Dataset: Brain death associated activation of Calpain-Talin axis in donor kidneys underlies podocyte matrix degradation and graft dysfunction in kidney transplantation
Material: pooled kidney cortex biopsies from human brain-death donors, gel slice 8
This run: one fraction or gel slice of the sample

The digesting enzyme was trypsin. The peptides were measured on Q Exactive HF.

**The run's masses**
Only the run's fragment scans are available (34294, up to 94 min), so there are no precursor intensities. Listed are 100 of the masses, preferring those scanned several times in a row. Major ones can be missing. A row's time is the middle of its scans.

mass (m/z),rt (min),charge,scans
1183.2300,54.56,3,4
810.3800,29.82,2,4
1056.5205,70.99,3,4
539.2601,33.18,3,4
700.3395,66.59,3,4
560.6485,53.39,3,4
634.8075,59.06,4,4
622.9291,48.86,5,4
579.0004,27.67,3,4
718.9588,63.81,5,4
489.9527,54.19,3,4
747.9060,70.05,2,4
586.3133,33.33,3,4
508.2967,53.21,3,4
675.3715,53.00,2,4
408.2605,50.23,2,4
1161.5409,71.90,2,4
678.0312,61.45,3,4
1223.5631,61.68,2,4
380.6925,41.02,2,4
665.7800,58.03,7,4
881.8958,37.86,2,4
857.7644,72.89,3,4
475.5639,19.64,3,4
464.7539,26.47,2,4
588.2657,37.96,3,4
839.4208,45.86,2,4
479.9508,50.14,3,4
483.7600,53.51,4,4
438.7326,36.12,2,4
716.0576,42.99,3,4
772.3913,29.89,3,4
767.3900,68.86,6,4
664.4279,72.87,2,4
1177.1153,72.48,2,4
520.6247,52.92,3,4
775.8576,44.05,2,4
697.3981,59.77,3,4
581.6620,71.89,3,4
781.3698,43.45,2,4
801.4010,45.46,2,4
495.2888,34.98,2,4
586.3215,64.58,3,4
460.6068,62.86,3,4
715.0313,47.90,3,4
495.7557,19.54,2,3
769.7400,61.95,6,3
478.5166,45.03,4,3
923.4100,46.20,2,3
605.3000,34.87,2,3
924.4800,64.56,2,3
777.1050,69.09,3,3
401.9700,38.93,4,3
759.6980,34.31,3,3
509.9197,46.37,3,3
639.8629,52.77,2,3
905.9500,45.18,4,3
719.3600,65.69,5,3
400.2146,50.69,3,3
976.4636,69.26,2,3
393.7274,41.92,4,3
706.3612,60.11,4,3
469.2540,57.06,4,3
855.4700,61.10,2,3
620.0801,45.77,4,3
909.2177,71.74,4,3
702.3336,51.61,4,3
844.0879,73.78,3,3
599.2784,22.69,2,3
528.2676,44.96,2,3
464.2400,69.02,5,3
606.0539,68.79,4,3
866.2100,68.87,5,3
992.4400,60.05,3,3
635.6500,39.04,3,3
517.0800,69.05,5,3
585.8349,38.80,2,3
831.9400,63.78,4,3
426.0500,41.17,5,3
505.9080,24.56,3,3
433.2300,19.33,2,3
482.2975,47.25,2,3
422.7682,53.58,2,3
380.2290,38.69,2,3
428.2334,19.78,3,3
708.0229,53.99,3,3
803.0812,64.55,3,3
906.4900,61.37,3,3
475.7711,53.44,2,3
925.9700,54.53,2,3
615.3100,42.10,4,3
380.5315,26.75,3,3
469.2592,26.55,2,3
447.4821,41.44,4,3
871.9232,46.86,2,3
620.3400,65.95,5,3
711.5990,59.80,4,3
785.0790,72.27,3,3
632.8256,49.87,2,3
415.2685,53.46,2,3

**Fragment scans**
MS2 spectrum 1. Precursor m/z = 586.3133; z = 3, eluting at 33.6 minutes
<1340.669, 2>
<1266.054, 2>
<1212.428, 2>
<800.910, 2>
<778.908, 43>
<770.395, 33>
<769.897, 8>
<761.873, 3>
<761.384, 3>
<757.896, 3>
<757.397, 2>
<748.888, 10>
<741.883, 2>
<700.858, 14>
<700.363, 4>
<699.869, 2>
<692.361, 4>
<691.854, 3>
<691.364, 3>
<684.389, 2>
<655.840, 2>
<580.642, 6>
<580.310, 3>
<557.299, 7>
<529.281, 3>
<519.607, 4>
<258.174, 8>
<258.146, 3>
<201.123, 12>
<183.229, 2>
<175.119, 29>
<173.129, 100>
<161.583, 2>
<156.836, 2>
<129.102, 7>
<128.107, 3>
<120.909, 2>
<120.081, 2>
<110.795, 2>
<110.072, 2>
Matched peaks:
| m/z | ion |
|---|---|
| 173.13 | a2 |
| 175.12 | y1 |
| 201.12 | b2 |
| 258.15 | b3 |
| 258.17 | y4++ |
| 519.61 | y15+++ |
| 529.28 | y10++ |
| 557.30 | y16+++ |
| 580.31 | prec-H2O+++ |
| 580.64 | prec-NH3+++ |
| 655.84 | y12-NH3++ |
| 691.36 | y13-NH3++ |
| 699.87 | y13++ |
| 741.88 | y14-NH3++ |
| 769.90 | y15-H2O++ |
| 770.40 | y15-NH3++ |
| 778.91 | y15++ |
Suggested sequence: SIGTANRPMGAGEALRR (90%)
Source protein: Interleukin enhancer-binding factor 3 (ILF3, Q12906)

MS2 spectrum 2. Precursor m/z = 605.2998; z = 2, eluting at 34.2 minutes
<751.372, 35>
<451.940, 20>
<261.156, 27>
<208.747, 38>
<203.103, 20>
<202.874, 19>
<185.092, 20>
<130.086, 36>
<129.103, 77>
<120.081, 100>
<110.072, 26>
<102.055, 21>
Matched peaks:
| m/z | ion |
|---|---|
| 129.10 | y1-H2O |
| 130.09 | y1-NH3 |
| 185.09 | b2-H2O |
| 203.10 | b2 |
| 751.37 | y6 |
Suggested sequence: TTAGQPTGWYK (60%); or something else (40%)
Source protein: N-sulphoglucosamine sulphohydrolase (SGSH, P51688), if the peptide is right

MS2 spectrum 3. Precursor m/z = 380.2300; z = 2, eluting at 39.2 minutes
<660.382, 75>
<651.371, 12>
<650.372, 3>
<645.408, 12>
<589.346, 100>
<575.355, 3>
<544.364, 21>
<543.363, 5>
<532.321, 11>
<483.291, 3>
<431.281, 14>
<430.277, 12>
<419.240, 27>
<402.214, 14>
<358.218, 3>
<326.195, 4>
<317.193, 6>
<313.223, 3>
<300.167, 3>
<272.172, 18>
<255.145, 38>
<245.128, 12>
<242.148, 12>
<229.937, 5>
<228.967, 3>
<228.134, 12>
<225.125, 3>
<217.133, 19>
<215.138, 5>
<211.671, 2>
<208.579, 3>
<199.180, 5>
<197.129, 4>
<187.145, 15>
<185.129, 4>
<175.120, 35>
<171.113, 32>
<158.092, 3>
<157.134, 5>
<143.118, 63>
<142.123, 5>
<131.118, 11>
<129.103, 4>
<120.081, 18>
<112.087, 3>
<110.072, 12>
Matched peaks:
| m/z | ion |
|---|---|
| 112.09 | immonium R-NH3 |
| 120.08 | immonium F |
| 143.12 | a2 |
| 158.09 | y1-NH3 |
| 171.11 | b2 |
| 175.12 | y1 |
| 217.13 | int(FP-CO) |
| 228.13 | b3 |
| 242.15 | int(AGI) |
| 245.13 | int(FP) |
| 255.15 | y2-NH3 |
| 272.17 | y2 |
| 402.21 | y3-NH3 |
| 419.24 | y3 |
| 532.32 | y4 |
| 589.35 | y5 |
| 660.38 | y6 |
Suggested sequence: VAGIFPR (99%)
Source protein: Putative lipid scramblase CLPTM1 (CLPTM1, O96005)

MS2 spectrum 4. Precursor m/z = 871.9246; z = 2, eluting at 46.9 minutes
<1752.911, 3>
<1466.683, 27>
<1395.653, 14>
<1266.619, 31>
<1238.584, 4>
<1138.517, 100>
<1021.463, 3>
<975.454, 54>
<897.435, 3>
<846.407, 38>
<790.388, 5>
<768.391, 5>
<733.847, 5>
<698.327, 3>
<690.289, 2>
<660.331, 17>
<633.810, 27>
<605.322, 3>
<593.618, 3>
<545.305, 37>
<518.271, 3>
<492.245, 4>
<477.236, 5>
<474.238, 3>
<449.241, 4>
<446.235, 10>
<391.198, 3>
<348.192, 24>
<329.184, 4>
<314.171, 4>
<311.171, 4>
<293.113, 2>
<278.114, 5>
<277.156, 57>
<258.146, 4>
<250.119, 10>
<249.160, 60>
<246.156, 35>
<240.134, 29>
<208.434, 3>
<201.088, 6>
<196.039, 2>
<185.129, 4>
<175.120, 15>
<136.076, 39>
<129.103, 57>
Matched peaks:
| m/z | ion |
|---|---|
| 136.08 | immonium Y |
| 175.12 | y1 |
| 185.13 | int(LA) |
| 201.09 | int(AE) |
| 240.13 | int(EK-H2O) |
| 246.16 | y2 |
| 249.16 | a2 |
| 258.15 | int(EK) |
| 277.16 | b2 |
| 293.11 | int(YE) |
| 311.17 | int(AEK-H2O) |
| 314.17 | int(LAE) |
| 329.18 | int(AEK) |
| 348.19 | b3 |
| 446.24 | y4 |
| 449.24 | a4 |
| 477.24 | b4 |
| 492.25 | int(AEKY) |
| 545.31 | y5 |
| 605.32 | b5 |
| 633.81 | y10++ |
| 660.33 | y6 |
| 698.33 | y11++ |
| 733.85 | y12++ |
| 768.39 | b6 |
| 790.39 | y13++ |
| 846.41 | y7 |
| 897.44 | b7 |
| 975.45 | y8 |
| 1138.52 | y9 |
| 1266.62 | y10 |
| 1395.65 | y11 |
| 1466.68 | y12 |
Suggested sequence: YLAEKYEWDVAEAR (99%)
Source protein: Elongation factor 2 (EEF2, P13639)

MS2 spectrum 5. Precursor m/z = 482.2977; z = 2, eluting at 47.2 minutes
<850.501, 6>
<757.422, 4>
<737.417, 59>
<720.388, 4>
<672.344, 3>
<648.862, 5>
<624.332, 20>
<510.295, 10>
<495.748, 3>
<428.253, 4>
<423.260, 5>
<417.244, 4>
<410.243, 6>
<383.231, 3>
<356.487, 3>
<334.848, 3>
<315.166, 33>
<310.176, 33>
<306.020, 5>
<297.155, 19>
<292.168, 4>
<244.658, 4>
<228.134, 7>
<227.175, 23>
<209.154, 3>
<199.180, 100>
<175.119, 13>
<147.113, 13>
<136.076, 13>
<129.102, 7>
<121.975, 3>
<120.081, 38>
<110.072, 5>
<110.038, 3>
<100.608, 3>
Matched peaks:
| m/z | ion |
|---|---|
| 129.10 | y1-H2O |
| 136.08 | immonium Y |
| 147.11 | y1 |
| 199.18 | a2 |
| 227.18 | b2 |
| 228.13 | int(IN) |
| 292.17 | y2-H2O |
| 297.16 | int(INS-H2O) |
| 310.18 | y2 |
| 315.17 | int(INS) |
| 417.24 | y7-NH3++ |
| 423.26 | y3 |
| 428.25 | int(IINS) |
| 510.30 | y4 |
| 624.33 | y5 |
| 720.39 | y6-NH3 |
| 737.42 | y6 |
| 850.50 | y7 |
Suggested sequence: LIINSLYK (99%)
Source protein: Endoplasmin (HSP90B1, P14625)

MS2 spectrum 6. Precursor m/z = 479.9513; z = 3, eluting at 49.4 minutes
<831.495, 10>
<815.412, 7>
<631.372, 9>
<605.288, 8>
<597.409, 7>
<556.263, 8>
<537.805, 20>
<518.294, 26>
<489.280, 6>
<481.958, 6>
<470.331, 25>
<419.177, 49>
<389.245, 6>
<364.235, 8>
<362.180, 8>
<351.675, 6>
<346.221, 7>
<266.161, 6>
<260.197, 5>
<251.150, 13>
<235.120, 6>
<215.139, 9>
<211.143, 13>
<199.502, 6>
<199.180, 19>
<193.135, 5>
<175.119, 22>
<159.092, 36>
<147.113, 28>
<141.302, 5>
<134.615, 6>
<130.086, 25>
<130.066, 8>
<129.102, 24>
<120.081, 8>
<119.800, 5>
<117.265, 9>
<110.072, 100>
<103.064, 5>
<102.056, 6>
Matched peaks:
| m/z | ion |
|---|---|
| 110.07 | immonium H |
| 129.10 | y1-H2O |
| 130.09 | y1-NH3 |
| 147.11 | y1 |
| 159.09 | immonium W |
| 199.18 | a2 |
| 211.14 | int(PL) |
| 235.12 | int(HP) |
| 251.15 | int(LH) |
| 260.20 | y2 |
| 346.22 | b3-H2O |
| 364.24 | b3 |
| 470.33 | y4 |
| 489.28 | y8++ |
| 537.81 | y9++ |
Suggested sequence: LLHPPSHWPLIK (90%)
Source protein: Catenin beta-1 (CTNNB1, P35222)

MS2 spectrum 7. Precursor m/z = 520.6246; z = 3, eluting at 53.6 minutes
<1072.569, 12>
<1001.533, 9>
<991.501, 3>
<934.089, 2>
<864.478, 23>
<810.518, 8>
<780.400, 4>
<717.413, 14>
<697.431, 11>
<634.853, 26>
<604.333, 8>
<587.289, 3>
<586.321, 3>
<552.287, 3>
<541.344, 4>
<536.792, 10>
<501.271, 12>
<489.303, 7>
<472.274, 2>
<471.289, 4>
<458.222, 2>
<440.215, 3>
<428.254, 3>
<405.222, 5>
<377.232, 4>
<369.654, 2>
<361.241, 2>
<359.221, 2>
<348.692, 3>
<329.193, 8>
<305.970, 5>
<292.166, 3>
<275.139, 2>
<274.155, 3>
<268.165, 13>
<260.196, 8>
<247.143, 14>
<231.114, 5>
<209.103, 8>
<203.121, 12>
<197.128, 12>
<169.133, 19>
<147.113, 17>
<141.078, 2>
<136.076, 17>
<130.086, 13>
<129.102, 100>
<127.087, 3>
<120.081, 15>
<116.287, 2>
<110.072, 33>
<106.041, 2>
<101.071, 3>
Matched peaks:
| m/z | ion |
|---|---|
| 101.07 | immonium Q |
| 110.07 | immonium H |
| 120.08 | immonium F |
| 129.10 | y1-H2O |
| 130.09 | y1-NH3 |
| 136.08 | immonium Y |
| 147.11 | y1 |
| 169.13 | int(PV-CO) |
| 197.13 | int(PV) |
| 209.10 | int(AH) |
| 260.20 | y2 |
| 268.17 | int(PVA) |
| 274.16 | b2-H2O |
| 275.14 | b2-NH3 |
| 292.17 | b2 |
| 348.69 | b6++ |
| 361.24 | y3 |
| 405.22 | int(PVAH) |
| 458.22 | int(IDQT) |
| 471.29 | y4-H2O |
| 472.27 | y4-NH3 |
| 489.30 | y4 |
| 501.27 | y8++ |
| 536.79 | y9++ |
| 552.29 | int(PVAHF) |
| 586.32 | y10++ |
| 604.33 | y5 |
| 634.85 | y11++ |
| 717.41 | y6 |
| 864.48 | y7 |
| 1001.53 | y8 |
| 1072.57 | y9 |
Suggested sequence: KYPVAHFIDQTLK (99%)
Source protein: Plasma protease C1 inhibitor (SERPING1, P05155)

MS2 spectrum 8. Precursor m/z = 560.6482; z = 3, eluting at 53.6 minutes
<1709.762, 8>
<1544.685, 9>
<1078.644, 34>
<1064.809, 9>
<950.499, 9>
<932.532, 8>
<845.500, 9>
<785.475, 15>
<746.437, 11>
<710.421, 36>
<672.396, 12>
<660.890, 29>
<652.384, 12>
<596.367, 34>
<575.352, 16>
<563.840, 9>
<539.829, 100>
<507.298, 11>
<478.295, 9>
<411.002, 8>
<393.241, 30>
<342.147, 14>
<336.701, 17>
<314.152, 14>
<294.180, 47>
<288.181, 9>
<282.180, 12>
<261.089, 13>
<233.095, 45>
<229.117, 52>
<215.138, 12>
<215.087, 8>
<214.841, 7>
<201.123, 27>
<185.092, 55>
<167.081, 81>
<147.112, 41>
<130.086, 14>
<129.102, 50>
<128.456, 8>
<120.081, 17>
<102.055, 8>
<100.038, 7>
Matched peaks:
| m/z | ion |
|---|---|
| 102.06 | a1 |
| 120.08 | immonium F |
| 129.10 | y1-H2O |
| 130.09 | y1-NH3 |
| 147.11 | y1 |
| 201.12 | int(VE-CO) |
| 229.12 | int(VE) |
| 233.10 | a2 |
| 261.09 | b2 |
| 282.18 | int(PAL) |
| 288.18 | y5++ |
| 294.18 | y2 |
| 342.15 | b3-H2O |
| 478.30 | y4 |
| 539.83 | y9++ |
| 575.35 | y5 |
| 596.37 | y10++ |
| 652.38 | y11-NH3++ |
| 660.89 | y11++ |
| 710.42 | y12++ |
| 950.50 | b8-H2O |
| 1078.64 | y9 |
Suggested sequence: EMVELPLRHPALFK (99%)
Source protein: Transitional endoplasmic reticulum ATPase (VCP, P55072)

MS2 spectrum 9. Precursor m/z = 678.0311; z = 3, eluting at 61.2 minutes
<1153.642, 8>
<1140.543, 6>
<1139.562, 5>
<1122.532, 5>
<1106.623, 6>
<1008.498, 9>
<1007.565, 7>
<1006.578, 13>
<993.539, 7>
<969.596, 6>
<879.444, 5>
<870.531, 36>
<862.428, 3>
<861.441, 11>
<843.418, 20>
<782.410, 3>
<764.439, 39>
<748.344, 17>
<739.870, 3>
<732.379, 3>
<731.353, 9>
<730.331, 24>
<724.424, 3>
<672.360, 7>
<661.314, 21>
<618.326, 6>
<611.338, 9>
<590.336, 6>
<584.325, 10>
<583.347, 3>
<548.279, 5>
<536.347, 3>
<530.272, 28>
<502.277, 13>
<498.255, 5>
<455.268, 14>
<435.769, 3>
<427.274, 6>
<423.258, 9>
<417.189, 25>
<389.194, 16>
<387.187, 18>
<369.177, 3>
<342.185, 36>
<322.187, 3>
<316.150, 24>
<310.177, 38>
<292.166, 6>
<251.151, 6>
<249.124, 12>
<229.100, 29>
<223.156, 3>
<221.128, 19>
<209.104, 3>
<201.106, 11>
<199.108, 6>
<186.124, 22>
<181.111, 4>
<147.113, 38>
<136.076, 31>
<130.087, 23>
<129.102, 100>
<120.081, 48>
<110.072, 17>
Matched peaks:
| m/z | ion |
|---|---|
| 110.07 | immonium H |
| 120.08 | immonium F |
| 129.10 | y1-H2O |
| 130.09 | y1-NH3 |
| 136.08 | immonium Y |
| 147.11 | y1 |
| 181.11 | int(AH-CO) |
| 186.12 | int(GK) |
| 199.11 | a2 |
| 201.11 | int(PM-CO) |
| 209.10 | int(AH) |
| 223.16 | int(HL-CO) |
| 229.10 | int(PM) |
| 251.15 | int(HL) |
| 292.17 | y2-H2O |
| 310.18 | y2 |
| 322.19 | int(AHL) |
| 342.19 | int(PMI) |
| 417.19 | b4-H2O |
| 423.26 | y3 |
| 455.27 | int(PMII) |
| 530.27 | b5-H2O |
| 536.35 | y4 |
| 548.28 | b5 |
| 661.31 | b6-H2O |
| 672.36 | prec-NH3+++ |
| 739.87 | b14-H2O++ |
| 748.34 | b7-H2O |
| 764.44 | y6 |
| 861.44 | b8-H2O |
| 879.44 | b8 |
| 1006.58 | y9 |
| 1008.50 | b9-H2O |
| 1122.53 | b11-H2O |
| 1140.54 | b11 |
| 1153.64 | y10 |
Suggested sequence: EPAHLMSLFGGKPMIIYK (99%)
Source protein: Gelsolin (GSN, P06396)

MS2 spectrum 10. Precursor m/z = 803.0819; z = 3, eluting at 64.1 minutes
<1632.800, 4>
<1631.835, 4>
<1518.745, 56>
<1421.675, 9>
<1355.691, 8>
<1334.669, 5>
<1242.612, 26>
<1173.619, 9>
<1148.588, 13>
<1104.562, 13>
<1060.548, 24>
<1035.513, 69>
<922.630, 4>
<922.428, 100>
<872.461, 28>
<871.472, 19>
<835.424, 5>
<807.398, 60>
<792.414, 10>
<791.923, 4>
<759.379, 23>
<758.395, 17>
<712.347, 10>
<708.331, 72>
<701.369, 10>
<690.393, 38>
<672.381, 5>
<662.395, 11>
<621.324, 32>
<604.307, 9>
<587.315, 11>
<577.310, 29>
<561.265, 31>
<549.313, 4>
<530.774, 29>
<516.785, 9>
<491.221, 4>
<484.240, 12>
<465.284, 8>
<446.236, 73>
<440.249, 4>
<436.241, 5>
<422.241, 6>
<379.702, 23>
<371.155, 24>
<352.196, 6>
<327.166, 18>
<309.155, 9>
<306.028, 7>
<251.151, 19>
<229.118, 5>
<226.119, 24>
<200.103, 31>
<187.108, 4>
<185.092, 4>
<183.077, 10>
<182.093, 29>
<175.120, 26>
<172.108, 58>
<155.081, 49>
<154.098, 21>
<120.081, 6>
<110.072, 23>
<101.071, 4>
Matched peaks:
| m/z | ion |
|---|---|
| 101.07 | a1 |
| 110.07 | immonium H |
| 120.08 | immonium F |
| 172.11 | a2 |
| 175.12 | y1 |
| 182.09 | b2-H2O |
| 183.08 | b2-NH3 |
| 185.09 | int(PS) |
| 200.10 | b2 |
| 226.12 | int(PQ) |
| 229.12 | int(LD) |
| 251.15 | int(IH) |
| 309.16 | int(PQT-H2O) |
| 327.17 | int(PQT) |
| 352.20 | int(TIH) |
| 371.16 | int(PSGE) |
| 379.70 | b7-H2O++ |
| 436.24 | b8-H2O++ |
| 440.25 | int(PQTI) |
| 446.24 | y4 |
| 465.28 | int(TIHL) |
| 484.24 | int(PSGEI) |
| 561.27 | y5 |
| 577.31 | int(PQTIH) |
| 690.39 | int(PQTIHL) |
| 708.33 | y6 |
| 758.40 | b7-H2O |
| 759.38 | b7-NH3 |
| 791.92 | b15-H2O++ |
| 792.41 | b15-NH3++ |
| 807.40 | y7 |
| 871.47 | b8-H2O |
| 872.46 | b8-NH3 |
| 922.43 | y8 |
| 1035.51 | y9 |
| 1104.56 | y20++ |
| 1148.59 | y10 |
| 1242.61 | b12-NH3 |
| 1334.67 | y12 |
| 1355.69 | b13-NH3 |
| 1421.68 | y13 |
| 1518.75 | y14 |
| 1631.84 | y15 |
Suggested sequence: QAPQTIHLPSGEILDVFDAAER (99%)
Source protein: Cytoplasmic aconitate hydratase (ACO1, P21399)

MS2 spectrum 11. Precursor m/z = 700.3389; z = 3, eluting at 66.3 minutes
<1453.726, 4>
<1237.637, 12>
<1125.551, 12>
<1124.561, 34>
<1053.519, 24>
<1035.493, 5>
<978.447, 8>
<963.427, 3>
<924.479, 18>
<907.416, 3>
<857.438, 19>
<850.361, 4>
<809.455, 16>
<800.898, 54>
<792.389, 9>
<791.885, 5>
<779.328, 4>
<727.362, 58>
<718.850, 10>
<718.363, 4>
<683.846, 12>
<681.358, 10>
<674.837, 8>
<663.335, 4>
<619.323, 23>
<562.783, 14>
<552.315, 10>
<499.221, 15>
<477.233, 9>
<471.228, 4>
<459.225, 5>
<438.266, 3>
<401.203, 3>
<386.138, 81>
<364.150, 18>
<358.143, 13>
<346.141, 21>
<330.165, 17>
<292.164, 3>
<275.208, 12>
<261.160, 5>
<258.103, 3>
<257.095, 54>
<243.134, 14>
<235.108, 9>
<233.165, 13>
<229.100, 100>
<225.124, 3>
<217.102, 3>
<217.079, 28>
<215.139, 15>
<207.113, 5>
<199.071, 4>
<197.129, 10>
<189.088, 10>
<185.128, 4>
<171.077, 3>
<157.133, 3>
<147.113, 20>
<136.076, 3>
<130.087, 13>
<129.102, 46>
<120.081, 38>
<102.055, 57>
Matched peaks:
| m/z | ion |
|---|---|
| 102.06 | immonium E |
| 120.08 | immonium F |
| 129.10 | y1-H2O |
| 130.09 | y1-NH3 |
| 136.08 | immonium Y |
| 147.11 | y1 |
| 157.13 | int(LA-CO) |
| 185.13 | int(LA) |
| 207.11 | int(FS-CO) |
| 215.14 | int(LE-CO) |
| 225.12 | int(LE-H2O) |
| 229.10 | a2 |
| 233.17 | int(LF-CO) |
| 235.11 | int(FS) |
| 243.13 | int(LE) |
| 257.10 | b2 |
| 261.16 | int(LF) |
| 275.21 | y2 |
| 292.16 | int(YK) |
| 330.17 | int(SEL) |
| 346.14 | int(FSE-H2O) |
| 358.14 | a3 |
| 364.15 | int(FSE) |
| 386.14 | b3 |
| 401.20 | int(SELA) |
| 438.27 | y3 |
| 471.23 | a4 |
| 477.23 | int(ELFS) |
| 499.22 | b4 |
| 552.32 | y4 |
| 562.78 | y9++ |
| 619.32 | y10++ |
| 674.84 | y11-H2O++ |
| 681.36 | y5 |
| 683.85 | y11++ |
| 718.36 | y12-H2O++ |
| 718.85 | y12-NH3++ |
| 727.36 | y12++ |
| 791.89 | y13-H2O++ |
| 792.39 | y13-NH3++ |
| 800.90 | y13++ |
| 809.46 | y6 |
| 857.44 | y14++ |
| 924.48 | y7 |
| 1053.52 | y8 |
| 1124.56 | y9 |
| 1237.64 | y10 |
| 1453.73 | y12 |
Suggested sequence: C[+39.9949]LELFSELAEDKENYKK (75%); or something else (25%)
Source protein: Heat shock protein HSP 90-beta (HSP90AB1, P08238), if the peptide is right

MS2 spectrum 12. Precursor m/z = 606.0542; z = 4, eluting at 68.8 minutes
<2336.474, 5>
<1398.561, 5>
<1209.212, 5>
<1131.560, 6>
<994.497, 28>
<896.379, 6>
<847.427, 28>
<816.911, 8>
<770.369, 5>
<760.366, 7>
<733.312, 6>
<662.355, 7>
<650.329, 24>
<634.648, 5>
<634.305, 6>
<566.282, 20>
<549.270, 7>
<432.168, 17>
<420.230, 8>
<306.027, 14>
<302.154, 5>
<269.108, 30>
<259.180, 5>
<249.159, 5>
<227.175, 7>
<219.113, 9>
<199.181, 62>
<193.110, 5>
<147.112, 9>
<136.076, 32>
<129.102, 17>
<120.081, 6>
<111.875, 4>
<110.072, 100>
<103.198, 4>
Matched peaks:
| m/z | ion |
|---|---|
| 110.07 | immonium H |
| 120.08 | immonium F |
| 129.10 | y1-H2O |
| 136.08 | immonium Y |
| 147.11 | y1 |
| 199.18 | a2 |
| 227.18 | b2 |
| 269.11 | int(MH) |
| 302.15 | int(MLG) |
| 420.23 | y3 |
| 432.17 | int(YMH) |
| 549.27 | y4 |
| 566.28 | y9++ |
| 634.31 | y16+++ |
| 650.33 | y11++ |
| 662.36 | y5 |
| 760.37 | y13++ |
| 816.91 | y14++ |
| 847.43 | y7 |
| 994.50 | y8 |
| 1131.56 | y9 |
Suggested sequence: LLYMHMLGYPAHFGQLEC[+57.0215]LK (99%)
Source protein: AP-1 complex subunit gamma-1 (AP1G1, O43747)

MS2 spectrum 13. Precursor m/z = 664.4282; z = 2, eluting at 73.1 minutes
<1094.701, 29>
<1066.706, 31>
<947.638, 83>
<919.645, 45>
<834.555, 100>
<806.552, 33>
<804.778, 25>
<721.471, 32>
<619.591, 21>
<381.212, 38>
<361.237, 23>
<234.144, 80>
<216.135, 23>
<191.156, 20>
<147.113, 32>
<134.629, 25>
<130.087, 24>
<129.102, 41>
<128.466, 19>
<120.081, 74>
Matched peaks:
| m/z | ion |
|---|---|
| 120.08 | immonium F |
| 129.10 | y1-H2O |
| 130.09 | y1-NH3 |
| 147.11 | y1 |
| 216.14 | y2-H2O |
| 234.14 | y2 |
| 361.24 | b6++ |
| 381.21 | y3 |
| 721.47 | b6 |
| 834.56 | b7 |
| 919.65 | a8 |
| 947.64 | b8 |
| 1066.71 | a9 |
| 1094.70 | b9 |
Suggested sequence: RPLILQLIFSK (99%)
Source protein: Dynamin-2 (DNM2, P50570)

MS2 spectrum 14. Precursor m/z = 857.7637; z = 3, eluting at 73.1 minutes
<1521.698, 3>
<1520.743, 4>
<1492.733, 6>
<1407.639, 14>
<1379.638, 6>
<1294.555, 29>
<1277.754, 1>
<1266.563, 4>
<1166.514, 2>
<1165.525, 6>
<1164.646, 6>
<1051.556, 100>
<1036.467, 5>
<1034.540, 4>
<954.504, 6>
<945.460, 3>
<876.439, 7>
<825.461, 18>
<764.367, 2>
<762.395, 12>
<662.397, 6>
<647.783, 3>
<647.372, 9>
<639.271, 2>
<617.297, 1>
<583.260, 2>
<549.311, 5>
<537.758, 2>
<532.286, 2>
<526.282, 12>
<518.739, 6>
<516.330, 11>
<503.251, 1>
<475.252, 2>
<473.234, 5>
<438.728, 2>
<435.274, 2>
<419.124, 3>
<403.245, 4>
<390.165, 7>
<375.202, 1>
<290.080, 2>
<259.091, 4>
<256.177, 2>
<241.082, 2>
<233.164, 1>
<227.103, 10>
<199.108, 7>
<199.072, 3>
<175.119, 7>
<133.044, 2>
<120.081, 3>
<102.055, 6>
Matched peaks:
| m/z | ion |
|---|---|
| 102.06 | immonium E |
| 120.08 | immonium F |
| 133.04 | immonium C(cam) |
| 175.12 | y1 |
| 199.11 | int(PE-CO) |
| 227.10 | int(PE) |
| 241.08 | int(EE-H2O) |
| 256.18 | b2 |
| 259.09 | int(EE) |
| 290.08 | int(C[+57.0215]E) |
| 375.20 | int(LNF) |
| 390.17 | int(PEY) |
| 403.25 | b3 |
| 419.12 | int(C[+57.0215]EE) |
| 435.27 | y3 |
| 438.73 | b7++ |
| 503.25 | int(IPEY) |
| 516.33 | b4 |
| 518.74 | b8++ |
| 526.28 | y8++ |
| 532.29 | y4-NH3 |
| 549.31 | y4 |
| 583.26 | b9++ |
| 617.30 | int(PEYLN) |
| 639.27 | b10-NH3++ |
| 647.37 | b5 |
| 647.78 | b10++ |
| 662.40 | y5 |
| 762.40 | b6 |
| 825.46 | y6 |
| 876.44 | b7 |
| 954.50 | y7 |
| 1034.54 | y8-NH3 |
| 1036.47 | b8 |
| 1051.56 | y8 |
| 1164.65 | y9 |
| 1165.53 | b9 |
| 1266.56 | a10 |
| 1294.56 | b10 |
| 1379.64 | a11 |
| 1407.64 | b11 |
Suggested sequence: RVFIMDNC[+57.0215]EELIPEYLNFIR (99%)
Source protein: Heat shock protein HSP 90-alpha (HSP90AA1, P07900)

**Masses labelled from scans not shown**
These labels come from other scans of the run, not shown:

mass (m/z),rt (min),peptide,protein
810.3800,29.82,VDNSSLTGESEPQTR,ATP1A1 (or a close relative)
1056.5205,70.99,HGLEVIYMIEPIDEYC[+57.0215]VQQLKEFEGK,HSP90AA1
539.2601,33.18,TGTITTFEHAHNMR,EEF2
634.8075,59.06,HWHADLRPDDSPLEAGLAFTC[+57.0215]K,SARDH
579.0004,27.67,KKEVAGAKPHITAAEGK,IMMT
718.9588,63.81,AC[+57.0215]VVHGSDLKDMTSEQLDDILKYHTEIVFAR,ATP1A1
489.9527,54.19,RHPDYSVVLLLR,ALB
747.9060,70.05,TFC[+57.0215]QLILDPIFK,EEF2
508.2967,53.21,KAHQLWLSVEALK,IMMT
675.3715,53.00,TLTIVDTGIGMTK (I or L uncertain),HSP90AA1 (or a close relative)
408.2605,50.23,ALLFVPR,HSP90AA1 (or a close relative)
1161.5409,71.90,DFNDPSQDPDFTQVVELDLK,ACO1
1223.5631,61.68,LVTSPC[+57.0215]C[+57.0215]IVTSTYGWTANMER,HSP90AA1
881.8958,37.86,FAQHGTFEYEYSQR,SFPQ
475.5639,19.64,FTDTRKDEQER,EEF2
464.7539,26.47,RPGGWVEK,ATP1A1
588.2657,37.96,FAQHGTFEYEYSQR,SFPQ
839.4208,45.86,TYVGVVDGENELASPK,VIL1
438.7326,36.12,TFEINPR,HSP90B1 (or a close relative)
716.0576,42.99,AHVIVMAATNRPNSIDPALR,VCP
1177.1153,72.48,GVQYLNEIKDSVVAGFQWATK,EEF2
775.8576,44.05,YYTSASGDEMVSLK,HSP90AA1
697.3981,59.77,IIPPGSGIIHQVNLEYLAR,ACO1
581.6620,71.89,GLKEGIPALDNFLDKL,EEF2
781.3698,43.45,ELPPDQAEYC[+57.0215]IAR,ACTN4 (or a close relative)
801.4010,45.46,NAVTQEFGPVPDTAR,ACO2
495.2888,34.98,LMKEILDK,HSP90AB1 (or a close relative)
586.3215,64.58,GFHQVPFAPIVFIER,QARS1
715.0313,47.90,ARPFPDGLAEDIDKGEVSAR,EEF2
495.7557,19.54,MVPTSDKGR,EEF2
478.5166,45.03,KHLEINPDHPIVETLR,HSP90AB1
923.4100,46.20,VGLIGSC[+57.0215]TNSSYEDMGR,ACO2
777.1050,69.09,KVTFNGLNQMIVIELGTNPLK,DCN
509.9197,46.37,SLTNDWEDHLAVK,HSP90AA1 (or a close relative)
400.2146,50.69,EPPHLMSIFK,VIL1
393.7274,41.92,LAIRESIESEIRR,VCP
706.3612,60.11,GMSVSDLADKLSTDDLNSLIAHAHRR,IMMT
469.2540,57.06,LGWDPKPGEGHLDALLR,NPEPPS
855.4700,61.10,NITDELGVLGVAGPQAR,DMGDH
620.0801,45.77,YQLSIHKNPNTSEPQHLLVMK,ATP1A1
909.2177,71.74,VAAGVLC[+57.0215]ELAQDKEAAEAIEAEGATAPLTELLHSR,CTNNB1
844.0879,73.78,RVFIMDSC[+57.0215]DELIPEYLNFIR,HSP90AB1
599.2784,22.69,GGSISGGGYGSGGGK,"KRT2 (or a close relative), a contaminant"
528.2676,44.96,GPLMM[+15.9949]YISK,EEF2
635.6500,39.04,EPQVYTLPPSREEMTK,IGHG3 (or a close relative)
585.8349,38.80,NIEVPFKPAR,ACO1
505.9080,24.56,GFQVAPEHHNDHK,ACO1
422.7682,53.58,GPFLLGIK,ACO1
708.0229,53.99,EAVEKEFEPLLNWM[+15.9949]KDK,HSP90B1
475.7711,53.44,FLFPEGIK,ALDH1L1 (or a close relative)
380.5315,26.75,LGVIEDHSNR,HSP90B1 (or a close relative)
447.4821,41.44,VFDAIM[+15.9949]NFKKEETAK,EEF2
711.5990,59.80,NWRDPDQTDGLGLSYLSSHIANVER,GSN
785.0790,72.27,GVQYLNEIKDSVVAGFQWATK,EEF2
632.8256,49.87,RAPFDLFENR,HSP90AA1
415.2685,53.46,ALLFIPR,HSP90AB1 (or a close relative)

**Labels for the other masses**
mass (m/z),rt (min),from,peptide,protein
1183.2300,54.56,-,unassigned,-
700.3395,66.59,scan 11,C[+39.9949]LELFSELAEDKENYKK (uncertain),"HSP90AB1, if the peptide is right"
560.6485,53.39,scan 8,EMVELPLRHPALFK,VCP
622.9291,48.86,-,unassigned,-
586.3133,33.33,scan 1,SIGTANRPMGAGEALRR,ILF3
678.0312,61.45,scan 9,EPAHLMSLFGGKPMIIYK,GSN
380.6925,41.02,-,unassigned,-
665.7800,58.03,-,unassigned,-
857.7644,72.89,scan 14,RVFIMDNC[+57.0215]EELIPEYLNFIR,HSP90AA1
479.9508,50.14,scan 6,LLHPPSHWPLIK,CTNNB1
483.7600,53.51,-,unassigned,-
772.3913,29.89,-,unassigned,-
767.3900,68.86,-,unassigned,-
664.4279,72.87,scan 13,RPLILQLIFSK,DNM2
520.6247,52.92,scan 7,KYPVAHFIDQTLK,SERPING1
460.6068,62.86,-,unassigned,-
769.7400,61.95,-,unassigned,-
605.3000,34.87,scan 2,TTAGQPTGWYK (uncertain),"SGSH, if the peptide is right"
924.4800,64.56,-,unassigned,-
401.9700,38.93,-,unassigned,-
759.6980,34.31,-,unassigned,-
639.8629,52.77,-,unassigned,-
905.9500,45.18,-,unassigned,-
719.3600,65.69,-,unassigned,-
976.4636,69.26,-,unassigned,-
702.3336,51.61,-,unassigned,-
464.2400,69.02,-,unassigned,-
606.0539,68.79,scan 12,LLYMHMLGYPAHFGQLEC[+57.0215]LK,AP1G1
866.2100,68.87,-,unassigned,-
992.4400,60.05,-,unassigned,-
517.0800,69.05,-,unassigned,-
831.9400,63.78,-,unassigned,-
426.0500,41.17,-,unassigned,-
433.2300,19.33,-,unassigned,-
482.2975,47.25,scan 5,LIINSLYK,HSP90B1
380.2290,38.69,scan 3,VAGIFPR,CLPTM1
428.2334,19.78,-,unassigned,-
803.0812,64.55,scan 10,QAPQTIHLPSGEILDVFDAAER,ACO1
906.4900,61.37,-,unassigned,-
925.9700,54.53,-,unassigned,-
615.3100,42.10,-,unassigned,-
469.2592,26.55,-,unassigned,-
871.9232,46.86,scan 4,YLAEKYEWDVAEAR,EEF2
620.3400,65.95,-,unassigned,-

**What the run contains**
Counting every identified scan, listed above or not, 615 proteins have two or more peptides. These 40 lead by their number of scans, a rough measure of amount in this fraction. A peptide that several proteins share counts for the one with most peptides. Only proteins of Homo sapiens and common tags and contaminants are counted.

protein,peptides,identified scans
"Heat shock protein HSP 90-alpha (HSP90AA1, P07900)",82,353
"Sodium/potassium-transporting ATPase subunit alpha-1 (ATP1A1, P05023)",84,345
"Elongation factor 2 (EEF2, P13639)",69,196
"Cytoplasmic aconitate hydratase (ACO1, P21399)",73,167
"Transitional endoplasmic reticulum ATPase (VCP, P55072)",84,159
"Endoplasmin (HSP90B1, P14625)",60,158
"MICOS complex subunit MIC60 (IMMT, Q16891)",69,153
"Dimethylglycine dehydrogenase, mitochondrial (DMGDH, Q9UI17)",60,117
"Heat shock protein HSP 90-beta (HSP90AB1, P08238)",49,106
"Cytosolic 10-formyltetrahydrofolate dehydrogenase (ALDH1L1, O75891)",63,103
"Villin-1 (VIL1, P09327)",54,102
"Neprilysin (MME, P08473)",48,102
"Splicing factor, proline- and glutamine-rich (SFPQ, P23246)",45,90
"Aconitate hydratase, mitochondrial (ACO2, Q99798)",45,85
"Glycogen phosphorylase, brain form (PYGB, P11216)",58,82
"Alpha-actinin-4 (ACTN4, O43707)",52,78
"Gelsolin (GSN, P06396)",42,71
"Coatomer subunit gamma-1 (COPG1, Q9Y678)",48,68
"Catenin beta-1 (CTNNB1, P35222)",34,60
"ATP-dependent RNA helicase DHX15 (DHX15, O43143)",41,56
"Sarcosine dehydrogenase, mitochondrial (SARDH, Q9UL12)",38,51
"Band 4.1-like protein 3 (EPB41L3, Q9Y2J2)",35,51
"Glutamine--tRNA ligase (QARS1, P47897)",39,50
"Albumin (ALB, P02768)",38,50
"Catenin alpha-1 (CTNNA1, P35221)",42,49
"Programmed cell death 6-interacting protein (PDCD6IP, Q8WUM4)",40,49
"Catenin delta-1 (CTNND1, O60716)",37,49
"AP-2 complex subunit alpha-2 (AP2A2, O94973)",42,47
"Dynamin-like GTPase OPA1, mitochondrial (OPA1, O60313)",38,47
"26S proteasome non-ATPase regulatory subunit 2 (PSMD2, Q13200)",38,47
"AP-1 complex subunit gamma-1 (AP1G1, O43747)",37,46
"Importin subunit beta-1 (KPNB1, Q14974)",26,45
"Interleukin enhancer-binding factor 3 (ILF3, Q12906)",34,44
"X-ray repair cross-complementing protein 5 (XRCC5, P13010)",30,43
"Sarcoplasmic/endoplasmic reticulum calcium ATPase 2 (ATP2A2, P16615)",31,42
"Complement factor B (CFB, P00751)",29,40
"Signal transducer and activator of transcription 3 (STAT3, P40763)",30,39
"Far upstream element-binding protein 2 (KHSRP, Q92945)",29,39
"Cold shock domain-containing protein E1 (CSDE1, O75534)",29,37
"Oxysterol-binding protein 1 (OSBP, P22059)",30,36